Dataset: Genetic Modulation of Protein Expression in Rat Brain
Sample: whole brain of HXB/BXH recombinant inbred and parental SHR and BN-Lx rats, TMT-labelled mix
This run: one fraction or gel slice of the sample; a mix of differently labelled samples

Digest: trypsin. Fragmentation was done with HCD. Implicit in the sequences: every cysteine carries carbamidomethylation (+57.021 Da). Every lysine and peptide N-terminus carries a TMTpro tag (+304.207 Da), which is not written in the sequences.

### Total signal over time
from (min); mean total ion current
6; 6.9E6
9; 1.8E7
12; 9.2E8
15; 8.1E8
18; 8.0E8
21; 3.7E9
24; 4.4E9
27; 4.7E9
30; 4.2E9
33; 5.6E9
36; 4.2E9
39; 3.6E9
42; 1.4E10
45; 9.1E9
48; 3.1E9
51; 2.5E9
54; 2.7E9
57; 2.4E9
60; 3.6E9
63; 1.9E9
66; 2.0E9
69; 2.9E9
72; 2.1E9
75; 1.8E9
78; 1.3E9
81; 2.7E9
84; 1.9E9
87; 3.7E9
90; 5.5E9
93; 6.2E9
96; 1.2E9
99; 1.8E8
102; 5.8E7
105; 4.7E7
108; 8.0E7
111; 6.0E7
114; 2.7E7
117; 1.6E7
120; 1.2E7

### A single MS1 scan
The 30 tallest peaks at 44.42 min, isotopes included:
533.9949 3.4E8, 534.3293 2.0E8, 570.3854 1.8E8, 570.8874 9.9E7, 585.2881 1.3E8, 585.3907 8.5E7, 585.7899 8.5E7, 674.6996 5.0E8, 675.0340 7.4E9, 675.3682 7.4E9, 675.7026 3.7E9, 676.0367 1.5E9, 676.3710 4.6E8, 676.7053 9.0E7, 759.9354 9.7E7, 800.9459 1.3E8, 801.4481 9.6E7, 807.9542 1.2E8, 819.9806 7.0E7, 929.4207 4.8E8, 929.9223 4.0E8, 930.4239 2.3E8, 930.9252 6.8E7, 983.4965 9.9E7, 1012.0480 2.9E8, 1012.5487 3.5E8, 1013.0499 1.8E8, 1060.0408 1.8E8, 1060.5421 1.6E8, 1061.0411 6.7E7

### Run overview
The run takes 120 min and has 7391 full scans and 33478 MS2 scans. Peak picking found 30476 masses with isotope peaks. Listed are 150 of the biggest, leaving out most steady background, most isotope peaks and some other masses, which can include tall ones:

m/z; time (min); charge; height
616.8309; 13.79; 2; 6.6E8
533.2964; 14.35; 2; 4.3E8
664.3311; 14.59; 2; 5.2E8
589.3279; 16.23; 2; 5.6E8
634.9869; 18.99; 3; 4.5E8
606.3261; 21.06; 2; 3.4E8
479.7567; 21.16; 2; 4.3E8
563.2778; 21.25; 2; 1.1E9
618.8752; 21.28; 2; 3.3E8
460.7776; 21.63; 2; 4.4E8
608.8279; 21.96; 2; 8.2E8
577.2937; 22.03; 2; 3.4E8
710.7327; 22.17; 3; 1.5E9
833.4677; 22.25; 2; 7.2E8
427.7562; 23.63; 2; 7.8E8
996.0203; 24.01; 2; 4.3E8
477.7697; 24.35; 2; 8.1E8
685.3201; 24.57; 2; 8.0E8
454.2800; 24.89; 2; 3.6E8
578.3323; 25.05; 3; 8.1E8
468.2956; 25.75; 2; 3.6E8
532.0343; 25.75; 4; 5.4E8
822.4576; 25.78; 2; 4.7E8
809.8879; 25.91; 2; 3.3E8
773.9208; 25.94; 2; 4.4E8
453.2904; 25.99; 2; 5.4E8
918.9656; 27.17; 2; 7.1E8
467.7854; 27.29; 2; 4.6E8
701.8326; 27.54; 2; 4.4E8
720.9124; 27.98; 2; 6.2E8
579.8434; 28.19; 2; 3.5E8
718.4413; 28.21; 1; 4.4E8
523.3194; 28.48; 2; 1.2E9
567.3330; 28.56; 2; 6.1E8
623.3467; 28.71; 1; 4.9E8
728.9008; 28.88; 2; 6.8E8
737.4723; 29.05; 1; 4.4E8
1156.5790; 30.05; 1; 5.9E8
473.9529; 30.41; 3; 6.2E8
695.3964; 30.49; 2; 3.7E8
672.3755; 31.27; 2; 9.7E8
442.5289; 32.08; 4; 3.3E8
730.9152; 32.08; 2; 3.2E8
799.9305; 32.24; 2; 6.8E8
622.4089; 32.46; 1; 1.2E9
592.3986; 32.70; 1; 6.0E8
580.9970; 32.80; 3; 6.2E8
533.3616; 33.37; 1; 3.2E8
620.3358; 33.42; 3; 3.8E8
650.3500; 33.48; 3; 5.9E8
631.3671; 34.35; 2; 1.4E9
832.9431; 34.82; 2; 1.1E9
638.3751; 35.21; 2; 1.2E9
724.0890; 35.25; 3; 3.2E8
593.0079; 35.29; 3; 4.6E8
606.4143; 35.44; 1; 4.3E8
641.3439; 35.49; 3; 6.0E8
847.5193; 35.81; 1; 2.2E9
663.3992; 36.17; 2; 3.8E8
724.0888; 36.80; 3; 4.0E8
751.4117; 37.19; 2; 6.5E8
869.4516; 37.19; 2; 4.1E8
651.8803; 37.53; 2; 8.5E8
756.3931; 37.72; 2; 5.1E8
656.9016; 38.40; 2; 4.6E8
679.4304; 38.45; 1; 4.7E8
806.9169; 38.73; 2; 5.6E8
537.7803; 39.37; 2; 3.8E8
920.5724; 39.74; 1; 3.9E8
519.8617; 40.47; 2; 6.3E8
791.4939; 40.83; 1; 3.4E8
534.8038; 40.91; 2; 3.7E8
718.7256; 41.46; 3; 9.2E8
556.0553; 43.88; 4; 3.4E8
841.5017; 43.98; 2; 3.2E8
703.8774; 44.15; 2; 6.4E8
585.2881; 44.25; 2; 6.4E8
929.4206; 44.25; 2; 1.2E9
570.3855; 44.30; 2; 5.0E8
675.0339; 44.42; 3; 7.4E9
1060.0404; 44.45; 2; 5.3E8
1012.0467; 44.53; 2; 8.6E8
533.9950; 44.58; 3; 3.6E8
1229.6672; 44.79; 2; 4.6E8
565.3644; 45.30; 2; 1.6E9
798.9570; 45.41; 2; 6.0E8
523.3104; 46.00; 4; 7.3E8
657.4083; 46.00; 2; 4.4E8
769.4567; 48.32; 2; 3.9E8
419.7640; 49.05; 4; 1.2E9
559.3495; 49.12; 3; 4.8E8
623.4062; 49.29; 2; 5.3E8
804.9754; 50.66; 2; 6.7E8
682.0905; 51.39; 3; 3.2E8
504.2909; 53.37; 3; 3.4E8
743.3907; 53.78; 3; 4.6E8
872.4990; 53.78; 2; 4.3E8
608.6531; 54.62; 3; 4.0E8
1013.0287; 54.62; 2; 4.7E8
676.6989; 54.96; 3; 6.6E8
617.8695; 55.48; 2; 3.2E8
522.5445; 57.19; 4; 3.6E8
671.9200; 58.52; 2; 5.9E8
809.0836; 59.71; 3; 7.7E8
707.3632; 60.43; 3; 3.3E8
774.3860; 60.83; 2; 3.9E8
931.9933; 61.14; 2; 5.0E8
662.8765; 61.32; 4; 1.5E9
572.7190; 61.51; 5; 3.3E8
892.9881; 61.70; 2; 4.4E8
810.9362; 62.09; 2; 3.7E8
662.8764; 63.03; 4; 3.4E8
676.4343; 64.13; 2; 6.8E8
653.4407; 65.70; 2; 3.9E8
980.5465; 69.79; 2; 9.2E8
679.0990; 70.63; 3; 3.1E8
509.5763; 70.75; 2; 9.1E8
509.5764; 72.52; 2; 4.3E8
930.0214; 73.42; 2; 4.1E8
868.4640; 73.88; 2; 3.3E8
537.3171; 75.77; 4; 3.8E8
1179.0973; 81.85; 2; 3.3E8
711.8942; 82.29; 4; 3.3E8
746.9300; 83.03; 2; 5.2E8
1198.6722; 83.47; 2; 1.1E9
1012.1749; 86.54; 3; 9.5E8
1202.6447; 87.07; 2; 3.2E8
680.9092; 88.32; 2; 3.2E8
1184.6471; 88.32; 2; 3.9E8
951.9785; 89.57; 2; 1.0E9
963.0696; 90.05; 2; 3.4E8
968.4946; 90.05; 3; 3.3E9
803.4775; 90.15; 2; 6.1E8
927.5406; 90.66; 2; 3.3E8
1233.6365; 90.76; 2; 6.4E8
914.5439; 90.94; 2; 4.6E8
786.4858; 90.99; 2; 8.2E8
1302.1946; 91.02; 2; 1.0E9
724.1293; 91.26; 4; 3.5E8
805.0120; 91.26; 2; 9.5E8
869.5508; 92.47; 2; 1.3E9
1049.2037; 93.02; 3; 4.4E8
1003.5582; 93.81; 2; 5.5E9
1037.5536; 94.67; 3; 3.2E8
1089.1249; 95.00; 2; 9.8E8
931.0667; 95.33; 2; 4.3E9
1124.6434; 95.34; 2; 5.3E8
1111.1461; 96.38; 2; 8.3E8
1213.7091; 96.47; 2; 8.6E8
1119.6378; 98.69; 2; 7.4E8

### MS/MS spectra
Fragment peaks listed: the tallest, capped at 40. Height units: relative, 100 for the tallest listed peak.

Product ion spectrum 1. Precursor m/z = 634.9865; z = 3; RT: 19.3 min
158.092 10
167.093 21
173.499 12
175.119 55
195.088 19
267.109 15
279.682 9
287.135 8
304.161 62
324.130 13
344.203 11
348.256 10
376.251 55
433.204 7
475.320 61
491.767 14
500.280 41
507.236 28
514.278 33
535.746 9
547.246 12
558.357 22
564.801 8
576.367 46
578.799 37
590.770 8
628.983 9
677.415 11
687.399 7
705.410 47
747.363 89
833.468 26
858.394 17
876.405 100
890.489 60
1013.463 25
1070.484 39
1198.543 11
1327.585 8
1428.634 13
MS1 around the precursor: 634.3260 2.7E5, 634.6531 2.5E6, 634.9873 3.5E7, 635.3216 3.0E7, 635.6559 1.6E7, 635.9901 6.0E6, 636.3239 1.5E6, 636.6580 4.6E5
Match: AVTEQGHELSNEER (0.99)
Source protein: 14-3-3 protein beta/alpha (Ywhab, P35213)
Assigned peaks:
158.092 10 y1-NH3+
167.093 21 int. GH-CO
173.499 12 none
175.119 55 y1+
195.088 19 int. GH
267.109 15 int. HE
279.682 9 none
287.135 8 y2-NH3+
304.161 62 y2+
324.130 13 int. GHE
344.203 11 none
348.256 10 a1+
376.251 55 b1+
433.204 7 y3+
475.320 61 b2+
491.767 14 none
500.280 41 none
507.236 28 y8++
514.278 33 b7++
535.746 9 y9++
547.246 12 y4+
558.357 22 b3-H2O+
564.801 8 none
576.367 46 b3+
578.799 37 b8++
590.770 8 y10-H2O++
628.983 9 prec-H2O+++
677.415 11 a4+
687.399 7 b4-H2O+
705.410 47 b4+
747.363 89 y6+
833.468 26 b5+
858.394 17 y7-H2O+
876.405 100 y7+
890.489 60 b6+
1013.463 25 y8+
1070.484 39 y9+
1198.543 11 y10+
1327.585 8 y11+
1428.634 13 y12+

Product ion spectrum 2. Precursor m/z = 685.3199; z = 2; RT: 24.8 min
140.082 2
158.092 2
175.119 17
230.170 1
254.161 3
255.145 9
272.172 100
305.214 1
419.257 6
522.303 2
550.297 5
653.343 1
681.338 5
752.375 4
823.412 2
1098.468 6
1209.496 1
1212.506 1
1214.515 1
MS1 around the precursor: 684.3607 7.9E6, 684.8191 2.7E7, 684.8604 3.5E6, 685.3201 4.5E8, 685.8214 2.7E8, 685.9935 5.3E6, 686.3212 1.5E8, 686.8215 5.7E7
Match: NMMAACDPR (0.99)
Source protein: Tubulin beta-3 chain (Tubb3, Q4QRB4) (or a close relative)
Assigned peaks:
140.082 2 none
158.092 2 y1-NH3+
175.119 17 y1+
230.170 1 none
254.161 3 y2-H2O+
255.145 9 y2-NH3+
272.172 100 y2+
305.214 1 intact tag
419.257 6 b1+
522.303 2 a2+
550.297 5 b2+
653.343 1 a3+
681.338 5 b3+
752.375 4 b4+
823.412 2 b5+
1098.468 6 b7+
1209.496 1 none
1212.506 1 none
1214.515 1 none

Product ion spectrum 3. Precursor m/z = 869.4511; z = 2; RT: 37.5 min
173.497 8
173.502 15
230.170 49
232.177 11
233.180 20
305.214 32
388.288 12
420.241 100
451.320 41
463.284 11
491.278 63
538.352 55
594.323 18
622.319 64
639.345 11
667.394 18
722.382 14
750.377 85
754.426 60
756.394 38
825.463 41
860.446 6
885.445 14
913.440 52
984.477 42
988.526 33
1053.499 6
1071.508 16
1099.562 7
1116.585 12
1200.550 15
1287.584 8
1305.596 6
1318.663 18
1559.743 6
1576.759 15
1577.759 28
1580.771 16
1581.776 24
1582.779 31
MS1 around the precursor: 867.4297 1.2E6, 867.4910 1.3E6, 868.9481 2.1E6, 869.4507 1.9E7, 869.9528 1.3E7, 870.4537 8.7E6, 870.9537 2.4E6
Match: DAMQYASESK (0.99)
Source protein: Clathrin heavy chain 1 (Cltc, P11442)
Assigned peaks:
173.497 8 none
173.502 15 none
230.170 49 none
232.177 11 none
233.180 20 none
305.214 32 intact tag
388.288 12 none
420.241 100 b1+
451.320 41 y1+
463.284 11 a2+
491.278 63 b2+
538.352 55 y2+
594.323 18 a3+
622.319 64 b3+
639.345 11 none
667.394 18 y3+
722.382 14 a4+
750.377 85 b4+
754.426 60 y4+
756.394 38 none
825.463 41 y5+
860.446 6 prec-H2O++
885.445 14 a5+
913.440 52 b5+
984.477 42 b6+
988.526 33 y6+
1053.499 6 b7-H2O+
1071.508 16 b7+
1099.562 7 y7-NH3+
1116.585 12 y7+
1200.550 15 b8+
1287.584 8 b9+
1305.596 6 none
1318.663 18 y9+
1559.743 6 none
1576.759 15 none
1577.759 28 none
1580.771 16 none
1581.776 24 none
1582.779 31 none

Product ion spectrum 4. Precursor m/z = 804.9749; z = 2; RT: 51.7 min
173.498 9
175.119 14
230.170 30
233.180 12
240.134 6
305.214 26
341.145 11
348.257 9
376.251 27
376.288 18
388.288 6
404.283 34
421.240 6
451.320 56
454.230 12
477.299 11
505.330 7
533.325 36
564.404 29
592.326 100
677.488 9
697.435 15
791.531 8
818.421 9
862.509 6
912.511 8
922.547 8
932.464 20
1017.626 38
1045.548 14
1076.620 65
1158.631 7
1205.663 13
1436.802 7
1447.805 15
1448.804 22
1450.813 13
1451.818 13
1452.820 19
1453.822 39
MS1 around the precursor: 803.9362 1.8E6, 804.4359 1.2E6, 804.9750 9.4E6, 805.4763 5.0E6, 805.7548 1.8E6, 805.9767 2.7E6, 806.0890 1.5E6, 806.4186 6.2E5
Match: VEPGPGAPAAVLAR (0.90)
Source protein: MAP7 domain-containing protein 1 (Map7d1, A0A8I5ZM56)
Assigned peaks:
173.498 9 none
175.119 14 y1+
230.170 30 none
233.180 12 none
240.134 6 int. APA
305.214 26 intact tag
341.145 11 none
348.257 9 none
376.251 27 none
376.288 18 a1+
388.288 6 none
404.283 34 b1+
421.240 6 none
451.320 56 none
454.230 12 none
477.299 11 none
505.330 7 a2+
533.325 36 b2+
564.404 29 none
592.326 100 none
677.488 9 none
697.435 15 y7+
791.531 8 none
818.421 9 none
862.509 6 none
912.511 8 b7+
922.547 8 y10+
932.464 20 none
1017.626 38 none
1045.548 14 none
1076.620 65 y12+
1158.631 7 none
1205.663 13 y13+
1436.802 7 none
1447.805 15 none
1448.804 22 none
1450.813 13 none
1451.818 13 none
1452.820 19 none
1453.822 39 none

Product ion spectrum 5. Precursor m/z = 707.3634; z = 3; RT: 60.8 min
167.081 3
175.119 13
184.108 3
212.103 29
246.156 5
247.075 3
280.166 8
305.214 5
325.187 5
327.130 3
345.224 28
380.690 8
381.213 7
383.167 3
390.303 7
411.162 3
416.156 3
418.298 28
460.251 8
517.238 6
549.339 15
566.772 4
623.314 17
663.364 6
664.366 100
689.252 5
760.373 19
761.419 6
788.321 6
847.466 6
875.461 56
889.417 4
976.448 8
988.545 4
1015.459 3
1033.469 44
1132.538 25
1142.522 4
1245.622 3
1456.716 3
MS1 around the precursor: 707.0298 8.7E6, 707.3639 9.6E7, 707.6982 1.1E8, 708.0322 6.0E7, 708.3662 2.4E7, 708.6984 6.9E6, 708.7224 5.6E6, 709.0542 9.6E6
Match: IMDPNIVGSEHYDVAR (0.99)
Source protein: ATP synthase F(1) complex catalytic subunit beta, mitochondrial (Atp5f1b, P10719)
Assigned peaks:
167.081 3 none
175.119 13 y1+
184.108 3 int. PN-CO
212.103 29 int. PN
246.156 5 y2+
247.075 3 int. MD
280.166 8 none
305.214 5 intact tag
325.187 5 int. PNI
327.130 3 int. DPN
345.224 28 y3+
380.690 8 y6++
381.213 7 none
383.167 3 none
390.303 7 a1+
411.162 3 int. GSEH
416.156 3 int. HYD
418.298 28 b1+
460.251 8 y4+
517.238 6 y9++
549.339 15 b2+
566.772 4 y10++
623.314 17 y5+
663.364 6 none
664.366 100 b3+
689.252 5 none
760.373 19 y6+
761.419 6 b4+
788.321 6 none
847.466 6 a5+
875.461 56 b5+
889.417 4 y7+
976.448 8 y8+
988.545 4 b6+
1015.459 3 y9-H2O+
1033.469 44 y9+
1132.538 25 y10+
1142.522 4 none
1245.622 3 y11+
1456.716 3 y13+

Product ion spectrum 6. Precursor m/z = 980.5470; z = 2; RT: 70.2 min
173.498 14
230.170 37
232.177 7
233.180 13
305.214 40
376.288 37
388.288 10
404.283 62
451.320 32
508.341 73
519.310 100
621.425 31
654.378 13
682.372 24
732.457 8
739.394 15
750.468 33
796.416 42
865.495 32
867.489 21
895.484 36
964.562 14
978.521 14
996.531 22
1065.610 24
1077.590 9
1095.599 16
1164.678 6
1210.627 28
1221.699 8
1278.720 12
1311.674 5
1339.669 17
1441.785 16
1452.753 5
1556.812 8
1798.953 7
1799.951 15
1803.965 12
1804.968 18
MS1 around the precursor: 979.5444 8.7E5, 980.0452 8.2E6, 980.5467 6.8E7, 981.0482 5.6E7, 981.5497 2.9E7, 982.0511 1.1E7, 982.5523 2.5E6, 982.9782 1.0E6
Match: VDYGGVTVDELGK (0.99)
Source protein: Phosphatidylethanolamine-binding protein 1 (Pebp1, P31044)
Assigned peaks:
173.498 14 none
230.170 37 none
232.177 7 none
233.180 13 none
305.214 40 intact tag
376.288 37 a1+
388.288 10 none
404.283 62 b1+
451.320 32 y1+
508.341 73 y2+
519.310 100 b2+
621.425 31 y3+
654.378 13 a3+
682.372 24 b3+
732.457 8 y4-H2O+
739.394 15 b4+
750.468 33 y4+
796.416 42 b5+
865.495 32 y5+
867.489 21 a6+
895.484 36 b6+
964.562 14 y6+
978.521 14 b7-H2O+
996.531 22 b7+
1065.610 24 y7+
1077.590 9 b8-H2O+
1095.599 16 b8+
1164.678 6 y8+
1210.627 28 b9+
1221.699 8 y9+
1278.720 12 y10+
1311.674 5 a10+
1339.669 17 b10+
1441.785 16 y11+
1452.753 5 b11+
1556.812 8 y12+
1798.953 7 none
1799.951 15 none
1803.965 12 none
1804.968 18 none

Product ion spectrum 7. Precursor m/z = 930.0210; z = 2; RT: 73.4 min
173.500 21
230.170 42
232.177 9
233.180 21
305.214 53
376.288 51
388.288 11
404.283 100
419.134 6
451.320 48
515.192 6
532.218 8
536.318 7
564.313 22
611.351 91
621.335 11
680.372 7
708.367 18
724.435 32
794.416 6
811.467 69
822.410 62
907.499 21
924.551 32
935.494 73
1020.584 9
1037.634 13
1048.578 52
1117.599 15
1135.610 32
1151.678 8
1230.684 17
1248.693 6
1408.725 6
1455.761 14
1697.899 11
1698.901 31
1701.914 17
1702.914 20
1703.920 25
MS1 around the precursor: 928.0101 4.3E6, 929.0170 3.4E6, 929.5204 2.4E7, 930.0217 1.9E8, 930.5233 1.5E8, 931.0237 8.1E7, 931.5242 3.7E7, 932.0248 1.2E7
Match: VCGSNLLSICK (0.99)
Source protein: Myelin proteolipid protein (Plp1, P60203)
Assigned peaks:
173.500 21 none
230.170 42 none
232.177 9 none
233.180 21 none
305.214 53 intact tag
376.288 51 a1+
388.288 11 none
404.283 100 b1+
419.134 6 int. CGSN
451.320 48 y1+
515.192 6 none
532.218 8 none
536.318 7 a2+
564.313 22 b2+
611.351 91 y2+
621.335 11 b3+
680.372 7 a4+
708.367 18 b4+
724.435 32 y3+
794.416 6 a5+
811.467 69 y4+
822.410 62 b5+
907.499 21 a6+
924.551 32 y5+
935.494 73 b6+
1020.584 9 a7+
1037.634 13 y6+
1048.578 52 b7+
1117.599 15 b8-H2O+
1135.610 32 b8+
1151.678 8 y7+
1230.684 17 b9-H2O+
1248.693 6 b9+
1408.725 6 b10+
1455.761 14 y10+
1697.899 11 none
1698.901 31 none
1701.914 17 none
1702.914 20 none
1703.920 25 none

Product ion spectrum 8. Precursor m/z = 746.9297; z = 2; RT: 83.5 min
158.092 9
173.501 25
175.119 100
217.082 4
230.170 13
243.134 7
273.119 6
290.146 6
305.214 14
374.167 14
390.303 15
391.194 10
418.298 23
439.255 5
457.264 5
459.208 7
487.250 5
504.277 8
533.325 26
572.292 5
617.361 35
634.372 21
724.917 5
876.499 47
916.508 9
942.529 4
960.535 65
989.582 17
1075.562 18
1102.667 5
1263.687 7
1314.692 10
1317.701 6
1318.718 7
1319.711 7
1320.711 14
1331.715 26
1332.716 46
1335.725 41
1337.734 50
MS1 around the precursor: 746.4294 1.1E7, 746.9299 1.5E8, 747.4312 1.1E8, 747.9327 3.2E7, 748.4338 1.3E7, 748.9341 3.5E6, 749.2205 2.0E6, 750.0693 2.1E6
Match: IDTIEIITDR (0.99)
Source protein: Heterogeneous nuclear ribonucleoproteins A2/B1 (Hnrnpa2b1, A7VJC2)
Assigned peaks:
158.092 9 y1-NH3+
173.501 25 none
175.119 100 y1+
217.082 4 int. DT
230.170 13 none
243.134 7 int. IE
273.119 6 y2-NH3+
290.146 6 y2+
305.214 14 intact tag
374.167 14 y3-NH3+
390.303 15 a1+
391.194 10 y3+
418.298 23 b1+
439.255 5 none
457.264 5 int. TIEI
459.208 7 int. DTIE
487.250 5 y4-NH3+
504.277 8 y4+
533.325 26 b2+
572.292 5 none
617.361 35 y5+
634.372 21 b3+
724.917 5 none
876.499 47 b5+
916.508 9 none
942.529 4 y8-H2O+
960.535 65 y8+
989.582 17 b6+
1075.562 18 y9+
1102.667 5 b7+
1263.687 7 none
1314.692 10 none
1317.701 6 none
1318.718 7 none
1319.711 7 none
1320.711 14 none
1331.715 26 none
1332.716 46 none
1335.725 41 none
1337.734 50 none

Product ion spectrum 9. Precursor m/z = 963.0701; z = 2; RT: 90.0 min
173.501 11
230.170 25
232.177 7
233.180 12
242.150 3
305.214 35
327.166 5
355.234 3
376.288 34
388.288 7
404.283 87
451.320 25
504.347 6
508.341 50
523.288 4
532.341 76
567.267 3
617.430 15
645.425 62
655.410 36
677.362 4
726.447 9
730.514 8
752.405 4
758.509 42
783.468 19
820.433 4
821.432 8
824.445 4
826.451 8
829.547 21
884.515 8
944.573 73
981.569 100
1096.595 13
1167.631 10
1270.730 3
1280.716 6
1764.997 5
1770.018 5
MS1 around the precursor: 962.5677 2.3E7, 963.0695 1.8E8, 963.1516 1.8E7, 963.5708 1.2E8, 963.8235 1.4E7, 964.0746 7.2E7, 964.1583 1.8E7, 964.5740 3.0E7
Match: VQLLADPTGAFGK (0.99)
Source protein: Peroxiredoxin-5, mitochondrial (Prdx5, Q9R063)
Assigned peaks:
173.501 11 none
230.170 25 none
232.177 7 none
233.180 12 none
242.150 3 int. QL
305.214 35 intact tag
327.166 5 int. PTGA
355.234 3 int. QLL
376.288 34 a1+
388.288 7 none
404.283 87 b1+
451.320 25 y1+
504.347 6 a2+
508.341 50 y2+
523.288 4 none
532.341 76 b2+
567.267 3 none
617.430 15 a3+
645.425 62 b3+
655.410 36 y3+
677.362 4 none
726.447 9 y4+
730.514 8 a4+
752.405 4 none
758.509 42 b4+
783.468 19 y5+
820.433 4 none
821.432 8 none
824.445 4 none
826.451 8 none
829.547 21 b5+
884.515 8 y6+
944.573 73 b6+
981.569 100 y7+
1096.595 13 y8+
1167.631 10 y9+
1270.730 3 b10+
1280.716 6 y10+
1764.997 5 none
1770.018 5 none

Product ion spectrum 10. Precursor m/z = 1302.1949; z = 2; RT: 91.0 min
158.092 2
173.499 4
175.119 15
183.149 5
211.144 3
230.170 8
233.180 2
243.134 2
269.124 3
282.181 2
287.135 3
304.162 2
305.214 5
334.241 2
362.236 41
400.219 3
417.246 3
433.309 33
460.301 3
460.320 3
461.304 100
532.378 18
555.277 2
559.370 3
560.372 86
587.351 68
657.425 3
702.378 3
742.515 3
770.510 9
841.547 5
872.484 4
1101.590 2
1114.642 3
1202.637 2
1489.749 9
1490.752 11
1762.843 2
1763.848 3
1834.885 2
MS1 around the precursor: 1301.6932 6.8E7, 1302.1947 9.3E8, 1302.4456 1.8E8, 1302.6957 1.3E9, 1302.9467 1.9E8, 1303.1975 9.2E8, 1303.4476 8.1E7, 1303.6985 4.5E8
Match: GVVPLAGTDGETTTQGLDGLLER (0.99)
Source protein: Fructose-bisphosphate aldolase C (Aldoc, P09117)
Assigned peaks:
158.092 2 y1-NH3+
173.499 4 none
175.119 15 y1+
183.149 5 int. PL-CO
211.144 3 int. PL
230.170 8 none
233.180 2 none
243.134 2 int. LE
269.124 3 none
282.181 2 int. PLA
287.135 3 y2-NH3+
304.162 2 y2+
305.214 5 intact tag
334.241 2 a1+
362.236 41 b1+
400.219 3 y3-NH3+
417.246 3 y3+
433.309 33 a2+
460.301 3 none
460.320 3 none
461.304 100 b2+
532.378 18 a3+
555.277 2 int. PLAGTD
559.370 3 none
560.372 86 b3+
587.351 68 y5+
657.425 3 b4+
702.378 3 y6+
742.515 3 a5+
770.510 9 b5+
841.547 5 b6+
872.484 4 y8+
1101.590 2 y10+
1114.642 3 b9+
1202.637 2 y11+
1489.749 9 y14+
1490.752 11 y14+ isotope
1762.843 2 y17+
1763.848 3 y17+ isotope
1834.885 2 none

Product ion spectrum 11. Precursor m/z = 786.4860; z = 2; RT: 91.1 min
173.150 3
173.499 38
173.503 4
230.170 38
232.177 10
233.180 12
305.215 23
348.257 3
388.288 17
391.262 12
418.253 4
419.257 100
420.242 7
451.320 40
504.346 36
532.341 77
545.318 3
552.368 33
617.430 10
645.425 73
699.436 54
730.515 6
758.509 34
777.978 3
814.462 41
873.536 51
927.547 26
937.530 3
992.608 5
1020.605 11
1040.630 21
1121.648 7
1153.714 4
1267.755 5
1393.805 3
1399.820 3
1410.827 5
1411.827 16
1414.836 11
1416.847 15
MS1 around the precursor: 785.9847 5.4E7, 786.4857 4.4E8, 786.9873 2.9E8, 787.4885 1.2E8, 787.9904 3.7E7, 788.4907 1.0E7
Match: NILIDFTK (0.99)
Source protein: Hexokinase-1 (Hk1, P05708) (or a close relative)
Assigned peaks:
173.150 3 none
173.499 38 none
173.503 4 none
230.170 38 none
232.177 10 none
233.180 12 none
305.215 23 intact tag
348.257 3 none
388.288 17 none
391.262 12 a1+
418.253 4 none
419.257 100 b1+
420.242 7 none
451.320 40 y1+
504.346 36 a2+
532.341 77 b2+
545.318 3 none
552.368 33 y2+
617.430 10 a3+
645.425 73 b3+
699.436 54 y3+
730.515 6 a4+
758.509 34 b4+
777.978 3 prec-NH3++
814.462 41 y4+
873.536 51 b5+
927.547 26 y5+
937.530 3 none
992.608 5 a6+
1020.605 11 b6+
1040.630 21 y6+
1121.648 7 b7+
1153.714 4 y7+
1267.755 5 none
1393.805 3 none
1399.820 3 none
1410.827 5 none
1411.827 16 none
1414.836 11 none
1416.847 15 none

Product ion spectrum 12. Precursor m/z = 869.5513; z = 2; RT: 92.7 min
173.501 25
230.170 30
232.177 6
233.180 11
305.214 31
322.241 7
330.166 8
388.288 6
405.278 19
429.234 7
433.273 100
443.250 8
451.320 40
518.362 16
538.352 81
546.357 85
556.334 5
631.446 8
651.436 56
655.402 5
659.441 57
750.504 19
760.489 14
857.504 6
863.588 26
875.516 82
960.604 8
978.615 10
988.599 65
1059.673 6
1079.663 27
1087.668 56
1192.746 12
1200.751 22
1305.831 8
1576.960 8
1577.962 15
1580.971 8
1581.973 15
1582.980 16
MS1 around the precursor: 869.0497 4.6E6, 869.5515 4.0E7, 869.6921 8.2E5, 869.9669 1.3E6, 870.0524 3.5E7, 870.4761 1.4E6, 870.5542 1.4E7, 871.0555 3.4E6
Match: QLITDLVISK (0.99)
Source protein: Synapsin-2 (Syn2, Q63537)
Assigned peaks:
173.501 25 none
230.170 30 none
232.177 6 none
233.180 11 none
305.214 31 intact tag
322.241 7 none
330.166 8 int. ITD
388.288 6 none
405.278 19 a1+
429.234 7 int. TDLV
433.273 100 b1+
443.250 8 int. LITD
451.320 40 y1+
518.362 16 a2+
538.352 81 y2+
546.357 85 b2+
556.334 5 none
631.446 8 a3+
651.436 56 y3+
655.402 5 none
659.441 57 b3+
750.504 19 y4+
760.489 14 b4+
857.504 6 b5-H2O+
863.588 26 y5+
875.516 82 b5+
960.604 8 y6-H2O+
978.615 10 y6+
988.599 65 b6+
1059.673 6 a7+
1079.663 27 y7+
1087.668 56 b7+
1192.746 12 y8+
1200.751 22 b8+
1305.831 8 y9+
1576.960 8 none
1577.962 15 none
1580.971 8 none
1581.973 15 none
1582.980 16 none

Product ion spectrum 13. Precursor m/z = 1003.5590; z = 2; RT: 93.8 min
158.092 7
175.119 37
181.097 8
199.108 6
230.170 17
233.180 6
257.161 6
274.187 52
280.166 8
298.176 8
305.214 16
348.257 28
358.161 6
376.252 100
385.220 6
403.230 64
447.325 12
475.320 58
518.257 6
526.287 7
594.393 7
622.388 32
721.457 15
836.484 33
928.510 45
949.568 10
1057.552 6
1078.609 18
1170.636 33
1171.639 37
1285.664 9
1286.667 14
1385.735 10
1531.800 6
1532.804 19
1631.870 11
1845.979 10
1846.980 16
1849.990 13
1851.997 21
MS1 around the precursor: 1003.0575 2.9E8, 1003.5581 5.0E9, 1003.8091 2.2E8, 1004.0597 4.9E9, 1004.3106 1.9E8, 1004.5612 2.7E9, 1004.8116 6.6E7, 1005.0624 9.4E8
Match: AVFVDLEPTVIDEVR (0.99)
Source protein: Tubulin alpha-1B chain (Tuba1b, Q6P9V9) (or a close relative)
Assigned peaks:
158.092 7 y1-NH3+
175.119 37 y1+
181.097 8 int. PT-H2O
199.108 6 int. PT
230.170 17 none
233.180 6 none
257.161 6 y2-NH3+
274.187 52 y2+
280.166 8 int. PTV-H2O
298.176 8 int. PTV
305.214 16 intact tag
348.257 28 a1+
358.161 6 int. DLE
376.252 100 b1+
385.220 6 y3-H2O+
403.230 64 y3+
447.325 12 a2+
475.320 58 b2+
518.257 6 y4+
526.287 7 int. PTVID
594.393 7 a3+
622.388 32 b3+
721.457 15 b4+
836.484 33 b5+
928.510 45 y8+
949.568 10 b6+
1057.552 6 y9+
1078.609 18 b7+
1170.636 33 y10+
1171.639 37 y10+ isotope
1285.664 9 y11+
1286.667 14 y11+ isotope
1385.735 10 none
1531.800 6 y13+
1532.804 19 none
1631.870 11 none
1845.979 10 none
1846.980 16 none
1849.990 13 none
1851.997 21 none

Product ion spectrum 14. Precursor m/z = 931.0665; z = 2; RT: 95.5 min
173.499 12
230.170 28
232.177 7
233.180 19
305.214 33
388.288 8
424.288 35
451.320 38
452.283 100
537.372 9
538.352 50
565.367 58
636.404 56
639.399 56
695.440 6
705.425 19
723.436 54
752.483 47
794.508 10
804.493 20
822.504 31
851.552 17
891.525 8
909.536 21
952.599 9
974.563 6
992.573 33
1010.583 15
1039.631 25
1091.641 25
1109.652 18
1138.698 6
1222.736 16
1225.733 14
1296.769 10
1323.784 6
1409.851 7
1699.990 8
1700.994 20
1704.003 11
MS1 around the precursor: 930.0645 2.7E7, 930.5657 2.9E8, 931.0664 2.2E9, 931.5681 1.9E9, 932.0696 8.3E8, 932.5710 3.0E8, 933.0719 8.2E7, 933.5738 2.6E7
Match: FLASVSTVLTSK (0.99)
Source protein: Hemoglobin subunit alpha-1/2 (Hba1, P01946) (or a close relative)
Assigned peaks:
173.499 12 none
230.170 28 none
232.177 7 none
233.180 19 none
305.214 33 intact tag
388.288 8 none
424.288 35 a1+
451.320 38 y1+
452.283 100 b1+
537.372 9 a2+
538.352 50 y2+
565.367 58 b2+
636.404 56 b3+
639.399 56 y3+
695.440 6 a4+
705.425 19 y11++
723.436 54 b4+
752.483 47 y4+
794.508 10 a5+
804.493 20 b5-H2O+
822.504 31 b5+
851.552 17 y5+
891.525 8 b6-H2O+
909.536 21 b6+
952.599 9 y6+
974.563 6 none
992.573 33 b7-H2O+
1010.583 15 b7+
1039.631 25 y7+
1091.641 25 b8-H2O+
1109.652 18 b8+
1138.698 6 y8+
1222.736 16 b9+
1225.733 14 y9+
1296.769 10 y10+
1323.784 6 b10+
1409.851 7 y11+
1699.990 8 none
1700.994 20 none
1704.003 11 none

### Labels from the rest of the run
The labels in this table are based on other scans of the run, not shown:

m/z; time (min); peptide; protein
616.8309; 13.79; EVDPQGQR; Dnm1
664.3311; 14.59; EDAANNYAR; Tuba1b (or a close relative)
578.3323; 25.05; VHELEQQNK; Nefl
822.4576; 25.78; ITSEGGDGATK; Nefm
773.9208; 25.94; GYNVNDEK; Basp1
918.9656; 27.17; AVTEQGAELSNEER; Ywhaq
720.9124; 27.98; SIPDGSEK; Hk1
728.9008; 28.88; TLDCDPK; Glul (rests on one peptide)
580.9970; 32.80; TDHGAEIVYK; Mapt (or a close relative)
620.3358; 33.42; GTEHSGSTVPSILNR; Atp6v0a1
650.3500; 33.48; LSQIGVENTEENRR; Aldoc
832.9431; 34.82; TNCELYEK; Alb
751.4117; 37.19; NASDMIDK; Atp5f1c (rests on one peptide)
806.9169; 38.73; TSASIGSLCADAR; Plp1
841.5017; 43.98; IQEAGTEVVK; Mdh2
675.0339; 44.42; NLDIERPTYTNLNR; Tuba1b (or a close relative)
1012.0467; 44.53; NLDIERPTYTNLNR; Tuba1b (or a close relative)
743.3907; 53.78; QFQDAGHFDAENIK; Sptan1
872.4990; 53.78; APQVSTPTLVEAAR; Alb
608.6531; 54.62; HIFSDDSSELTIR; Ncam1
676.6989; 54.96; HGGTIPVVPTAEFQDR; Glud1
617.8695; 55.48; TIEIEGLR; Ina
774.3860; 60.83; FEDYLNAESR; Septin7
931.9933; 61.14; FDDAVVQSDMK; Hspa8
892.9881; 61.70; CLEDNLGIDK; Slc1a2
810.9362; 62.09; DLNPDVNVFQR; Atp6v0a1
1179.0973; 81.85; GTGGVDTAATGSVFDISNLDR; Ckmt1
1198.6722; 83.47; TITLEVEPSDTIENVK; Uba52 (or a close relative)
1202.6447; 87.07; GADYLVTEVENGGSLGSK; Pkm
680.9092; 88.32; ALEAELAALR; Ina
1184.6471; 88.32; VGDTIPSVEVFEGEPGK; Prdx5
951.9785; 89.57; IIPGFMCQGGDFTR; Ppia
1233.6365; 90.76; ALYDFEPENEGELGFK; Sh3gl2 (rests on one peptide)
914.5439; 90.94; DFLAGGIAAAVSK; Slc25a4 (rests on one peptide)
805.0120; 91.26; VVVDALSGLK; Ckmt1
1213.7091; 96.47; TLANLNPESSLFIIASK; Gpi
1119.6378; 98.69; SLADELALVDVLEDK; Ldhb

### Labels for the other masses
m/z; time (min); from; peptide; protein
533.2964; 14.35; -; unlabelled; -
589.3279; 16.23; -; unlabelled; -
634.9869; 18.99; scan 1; AVTEQGHELSNEER; Ywhab
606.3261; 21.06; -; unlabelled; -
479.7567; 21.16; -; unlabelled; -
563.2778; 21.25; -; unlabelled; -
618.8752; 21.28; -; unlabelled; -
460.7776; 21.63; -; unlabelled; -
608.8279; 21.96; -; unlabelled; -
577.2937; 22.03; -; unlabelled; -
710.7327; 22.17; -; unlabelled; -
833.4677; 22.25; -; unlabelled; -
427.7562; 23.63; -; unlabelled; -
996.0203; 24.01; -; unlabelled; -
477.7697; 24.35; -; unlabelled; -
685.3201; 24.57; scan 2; NMMAACDPR; Tubb3 (or a close relative)
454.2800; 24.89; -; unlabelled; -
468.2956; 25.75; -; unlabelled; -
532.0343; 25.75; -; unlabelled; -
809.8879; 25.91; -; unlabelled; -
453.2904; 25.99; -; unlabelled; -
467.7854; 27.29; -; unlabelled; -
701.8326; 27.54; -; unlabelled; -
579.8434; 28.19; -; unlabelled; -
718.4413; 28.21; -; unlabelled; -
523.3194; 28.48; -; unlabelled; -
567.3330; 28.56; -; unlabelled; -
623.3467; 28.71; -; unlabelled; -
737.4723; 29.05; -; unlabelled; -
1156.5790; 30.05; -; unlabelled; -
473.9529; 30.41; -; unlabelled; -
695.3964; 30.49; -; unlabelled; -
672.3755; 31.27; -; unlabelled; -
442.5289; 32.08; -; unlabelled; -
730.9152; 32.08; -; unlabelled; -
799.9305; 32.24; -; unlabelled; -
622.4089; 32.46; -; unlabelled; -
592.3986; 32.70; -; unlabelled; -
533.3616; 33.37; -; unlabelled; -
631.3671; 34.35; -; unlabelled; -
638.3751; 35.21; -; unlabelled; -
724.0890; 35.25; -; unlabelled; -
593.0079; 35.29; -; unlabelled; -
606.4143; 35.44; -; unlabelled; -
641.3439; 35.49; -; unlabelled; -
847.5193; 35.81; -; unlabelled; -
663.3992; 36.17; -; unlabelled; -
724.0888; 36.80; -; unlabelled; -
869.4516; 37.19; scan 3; DAMQYASESK; Cltc
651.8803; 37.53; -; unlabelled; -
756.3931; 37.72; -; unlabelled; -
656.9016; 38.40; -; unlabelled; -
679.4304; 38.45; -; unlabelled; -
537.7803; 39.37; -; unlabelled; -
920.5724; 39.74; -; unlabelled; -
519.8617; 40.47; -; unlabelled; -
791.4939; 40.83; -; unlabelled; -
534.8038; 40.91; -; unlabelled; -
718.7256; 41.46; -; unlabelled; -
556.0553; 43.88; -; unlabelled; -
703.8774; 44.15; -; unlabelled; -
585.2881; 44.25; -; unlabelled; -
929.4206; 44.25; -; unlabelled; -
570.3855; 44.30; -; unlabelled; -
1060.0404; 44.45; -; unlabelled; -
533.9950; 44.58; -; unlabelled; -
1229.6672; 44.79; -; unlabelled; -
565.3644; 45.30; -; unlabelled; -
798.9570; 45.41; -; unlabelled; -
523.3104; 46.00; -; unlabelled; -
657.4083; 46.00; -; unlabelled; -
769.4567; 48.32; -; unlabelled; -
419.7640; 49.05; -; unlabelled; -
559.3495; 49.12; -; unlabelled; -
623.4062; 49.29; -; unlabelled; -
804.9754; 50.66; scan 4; VEPGPGAPAAVLAR; Map7d1
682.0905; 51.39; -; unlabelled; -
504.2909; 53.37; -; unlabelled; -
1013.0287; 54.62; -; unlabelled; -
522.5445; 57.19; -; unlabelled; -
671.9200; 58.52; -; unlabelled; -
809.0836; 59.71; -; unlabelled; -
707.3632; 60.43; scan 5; IMDPNIVGSEHYDVAR; Atp5f1b
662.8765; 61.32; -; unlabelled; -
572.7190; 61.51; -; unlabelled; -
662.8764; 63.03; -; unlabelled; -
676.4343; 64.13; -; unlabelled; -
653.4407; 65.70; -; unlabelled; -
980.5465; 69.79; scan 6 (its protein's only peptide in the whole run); VDYGGVTVDELGK; Pebp1 (rests on one peptide)
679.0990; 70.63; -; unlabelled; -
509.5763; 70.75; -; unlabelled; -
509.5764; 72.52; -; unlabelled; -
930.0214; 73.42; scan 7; VCGSNLLSICK; Plp1
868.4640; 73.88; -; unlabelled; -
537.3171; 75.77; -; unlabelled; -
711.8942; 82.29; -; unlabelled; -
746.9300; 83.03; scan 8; IDTIEIITDR; Hnrnpa2b1
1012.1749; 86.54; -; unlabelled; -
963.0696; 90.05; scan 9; VQLLADPTGAFGK; Prdx5
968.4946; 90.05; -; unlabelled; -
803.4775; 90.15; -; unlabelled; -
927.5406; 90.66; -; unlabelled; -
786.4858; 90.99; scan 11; NILIDFTK; Hk1 (or a close relative)
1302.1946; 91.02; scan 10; GVVPLAGTDGETTTQGLDGLLER; Aldoc
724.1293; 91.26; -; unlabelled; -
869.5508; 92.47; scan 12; QLITDLVISK; Syn2
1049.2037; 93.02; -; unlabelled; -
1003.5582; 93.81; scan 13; AVFVDLEPTVIDEVR; Tuba1b (or a close relative)
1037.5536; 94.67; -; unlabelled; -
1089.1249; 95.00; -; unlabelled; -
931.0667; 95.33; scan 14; FLASVSTVLTSK; Hba1 (or a close relative)
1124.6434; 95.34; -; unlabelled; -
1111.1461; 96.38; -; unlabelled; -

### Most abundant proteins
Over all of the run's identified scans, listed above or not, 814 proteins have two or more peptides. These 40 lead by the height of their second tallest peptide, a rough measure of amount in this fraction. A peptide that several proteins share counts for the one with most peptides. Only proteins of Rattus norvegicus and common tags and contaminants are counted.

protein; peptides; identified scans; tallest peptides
Tubulin alpha-1B chain (Tuba1b, Q6P9V9) (or a close relative); 11; 85; 7.4E9 5.5E9 5.2E8
Hexokinase-1 (Hk1, P05708); 10; 19; 8.2E8 6.2E8 1.7E7
Fructose-bisphosphate aldolase C (Aldoc, P09117); 4; 17; 1.0E9 5.9E8 2.1E8
Heat shock cognate 71 kDa protein (Hspa8, P63018); 7; 49; 5.9E8 5.0E8 1.2E8
Dynamin-1 (Dnm1, P21575); 4; 14; 6.6E8 4.6E8 6.3E7
Spectrin alpha chain, non-erythrocytic 1 (Sptan1, P16086); 20; 62; 4.6E8 4.4E8 2.9E8
Albumin (Alb, P02770); 9; 24; 1.1E9 4.3E8 2.8E7
Myelin proteolipid protein (Plp1, P60203); 3; 29; 5.6E8 4.1E8 7.1E6
V-type proton ATPase 116 kDa subunit a 1 (Atp6v0a1, P25286); 7; 33; 3.8E8 3.7E8 4.7E7
Peroxiredoxin-5, mitochondrial (Prdx5, Q9R063); 2; 7; 3.9E8 3.4E8
Creatine kinase U-type, mitochondrial (Ckmt1, Q5BJT9); 4; 31; 9.5E8 3.3E8 5.1E7
Alpha-internexin (Ina, P23565); 3; 17; 3.2E8 3.2E8 1.7E8
Neural cell adhesion molecule 1 (Ncam1, P13596); 7; 26; 4.0E8 3.1E8 1.0E8
Pyruvate kinase PKM (Pkm, P11980); 8; 36; 3.2E8 2.9E8 5.4E7
Stathmin-2 (Stmn2, P21818) (or a close relative); 2; 11; 3.0E8 2.4E8
Tubulin beta-3 chain (Tubb3, Q4QRB4); 7; 62; 8.0E8 2.1E8 8.7E7
Microtubule-associated protein 1A (Map1a, P34926); 17; 40; 2.8E8 1.9E8 1.3E8
Neurofilament light polypeptide (Nefl, P19527); 7; 16; 8.1E8 1.9E8 9.0E7
Tropomyosin alpha-3 chain (Tpm3, Q63610); 2; 14; 4.6E8 1.9E8
Isoform 4 of Tropomyosin alpha-1 chain (Tpm1, P04692-4) (or a close relative); 2; 10; 2.3E8 1.8E8
Plasma membrane calcium-transporting ATPase 2 (Atp2b2, P11506); 9; 28; 2.1E8 1.7E8 1.7E8
Calcium/calmodulin-dependent protein kinase type II subunit alpha (Camk2a, P11275); 5; 14; 3.0E8 1.7E8 2.2E7
Eukaryotic translation initiation factor 5A-1 (Eif5a, Q3T1J1); 2; 11; 1.8E8 1.7E8
14-3-3 protein zeta/delta (Ywhaz, P63102); 5; 14; 2.2E8 1.5E8 9.2E6
Calnexin (Canx, P35565); 5; 12; 1.8E8 1.5E8 6.0E6
Clathrin heavy chain 1 (Cltc, P11442); 13; 39; 4.1E8 1.4E8 2.6E7
Glutamate dehydrogenase 1, mitochondrial (Glud1, P10860); 6; 25; 6.6E8 1.4E8 6.3E7
Protein phosphatase 3 catalytic subunit alpha (Ppp3ca, P63329); 3; 17; 2.4E8 1.4E8 5.6E6
Sodium/potassium-transporting ATPase subunit alpha-1 (Atp1a1, P06685); 5; 12; 1.7E8 1.4E8 1.0E7
AP-2 complex subunit beta (Ap2b1, P62944); 3; 12; 2.3E8 1.4E8 1.7E7
V-type proton ATPase subunit H (Atp6v1h, A0A8I5ZWI2); 6; 13; 2.0E8 1.3E8 7.1E7
Protein phosphatase 2 scaffold subunit A alpha (Ppp2r1a, A0ABK0M661); 3; 13; 3.5E8 1.3E8 4.5E6
Ubiquitin-ribosomal protein eL40 fusion protein (Uba52, P62986) (or a close relative); 3; 44; 1.1E9 1.2E8 4.0E7
Spectrin beta chain (Sptbn1, A6JQC5); 14; 39; 1.5E8 1.2E8 3.1E7
Brain acid soluble protein 1 (Basp1, Q05175); 3; 12; 4.4E8 1.2E8 1.0E8
SERPINE1 mRNA-binding protein 1 (Serbp1, Q6AXS5); 4; 11; 1.5E8 1.2E8 7.8E7
Fructose-bisphosphate aldolase A (Aldoa, P05065); 5; 25; 3.6E8 1.1E8 4.2E7
Vimentin (Vim, P31000); 3; 15; 1.4E8 1.1E8 9.2E6
Synaptojanin-1 (Synj1, Q62910); 6; 12; 1.4E8 1.1E8 6.5E7
14-3-3 protein epsilon (Ywhae, P62260); 5; 61; 2.2E8 1.0E8 8.1E7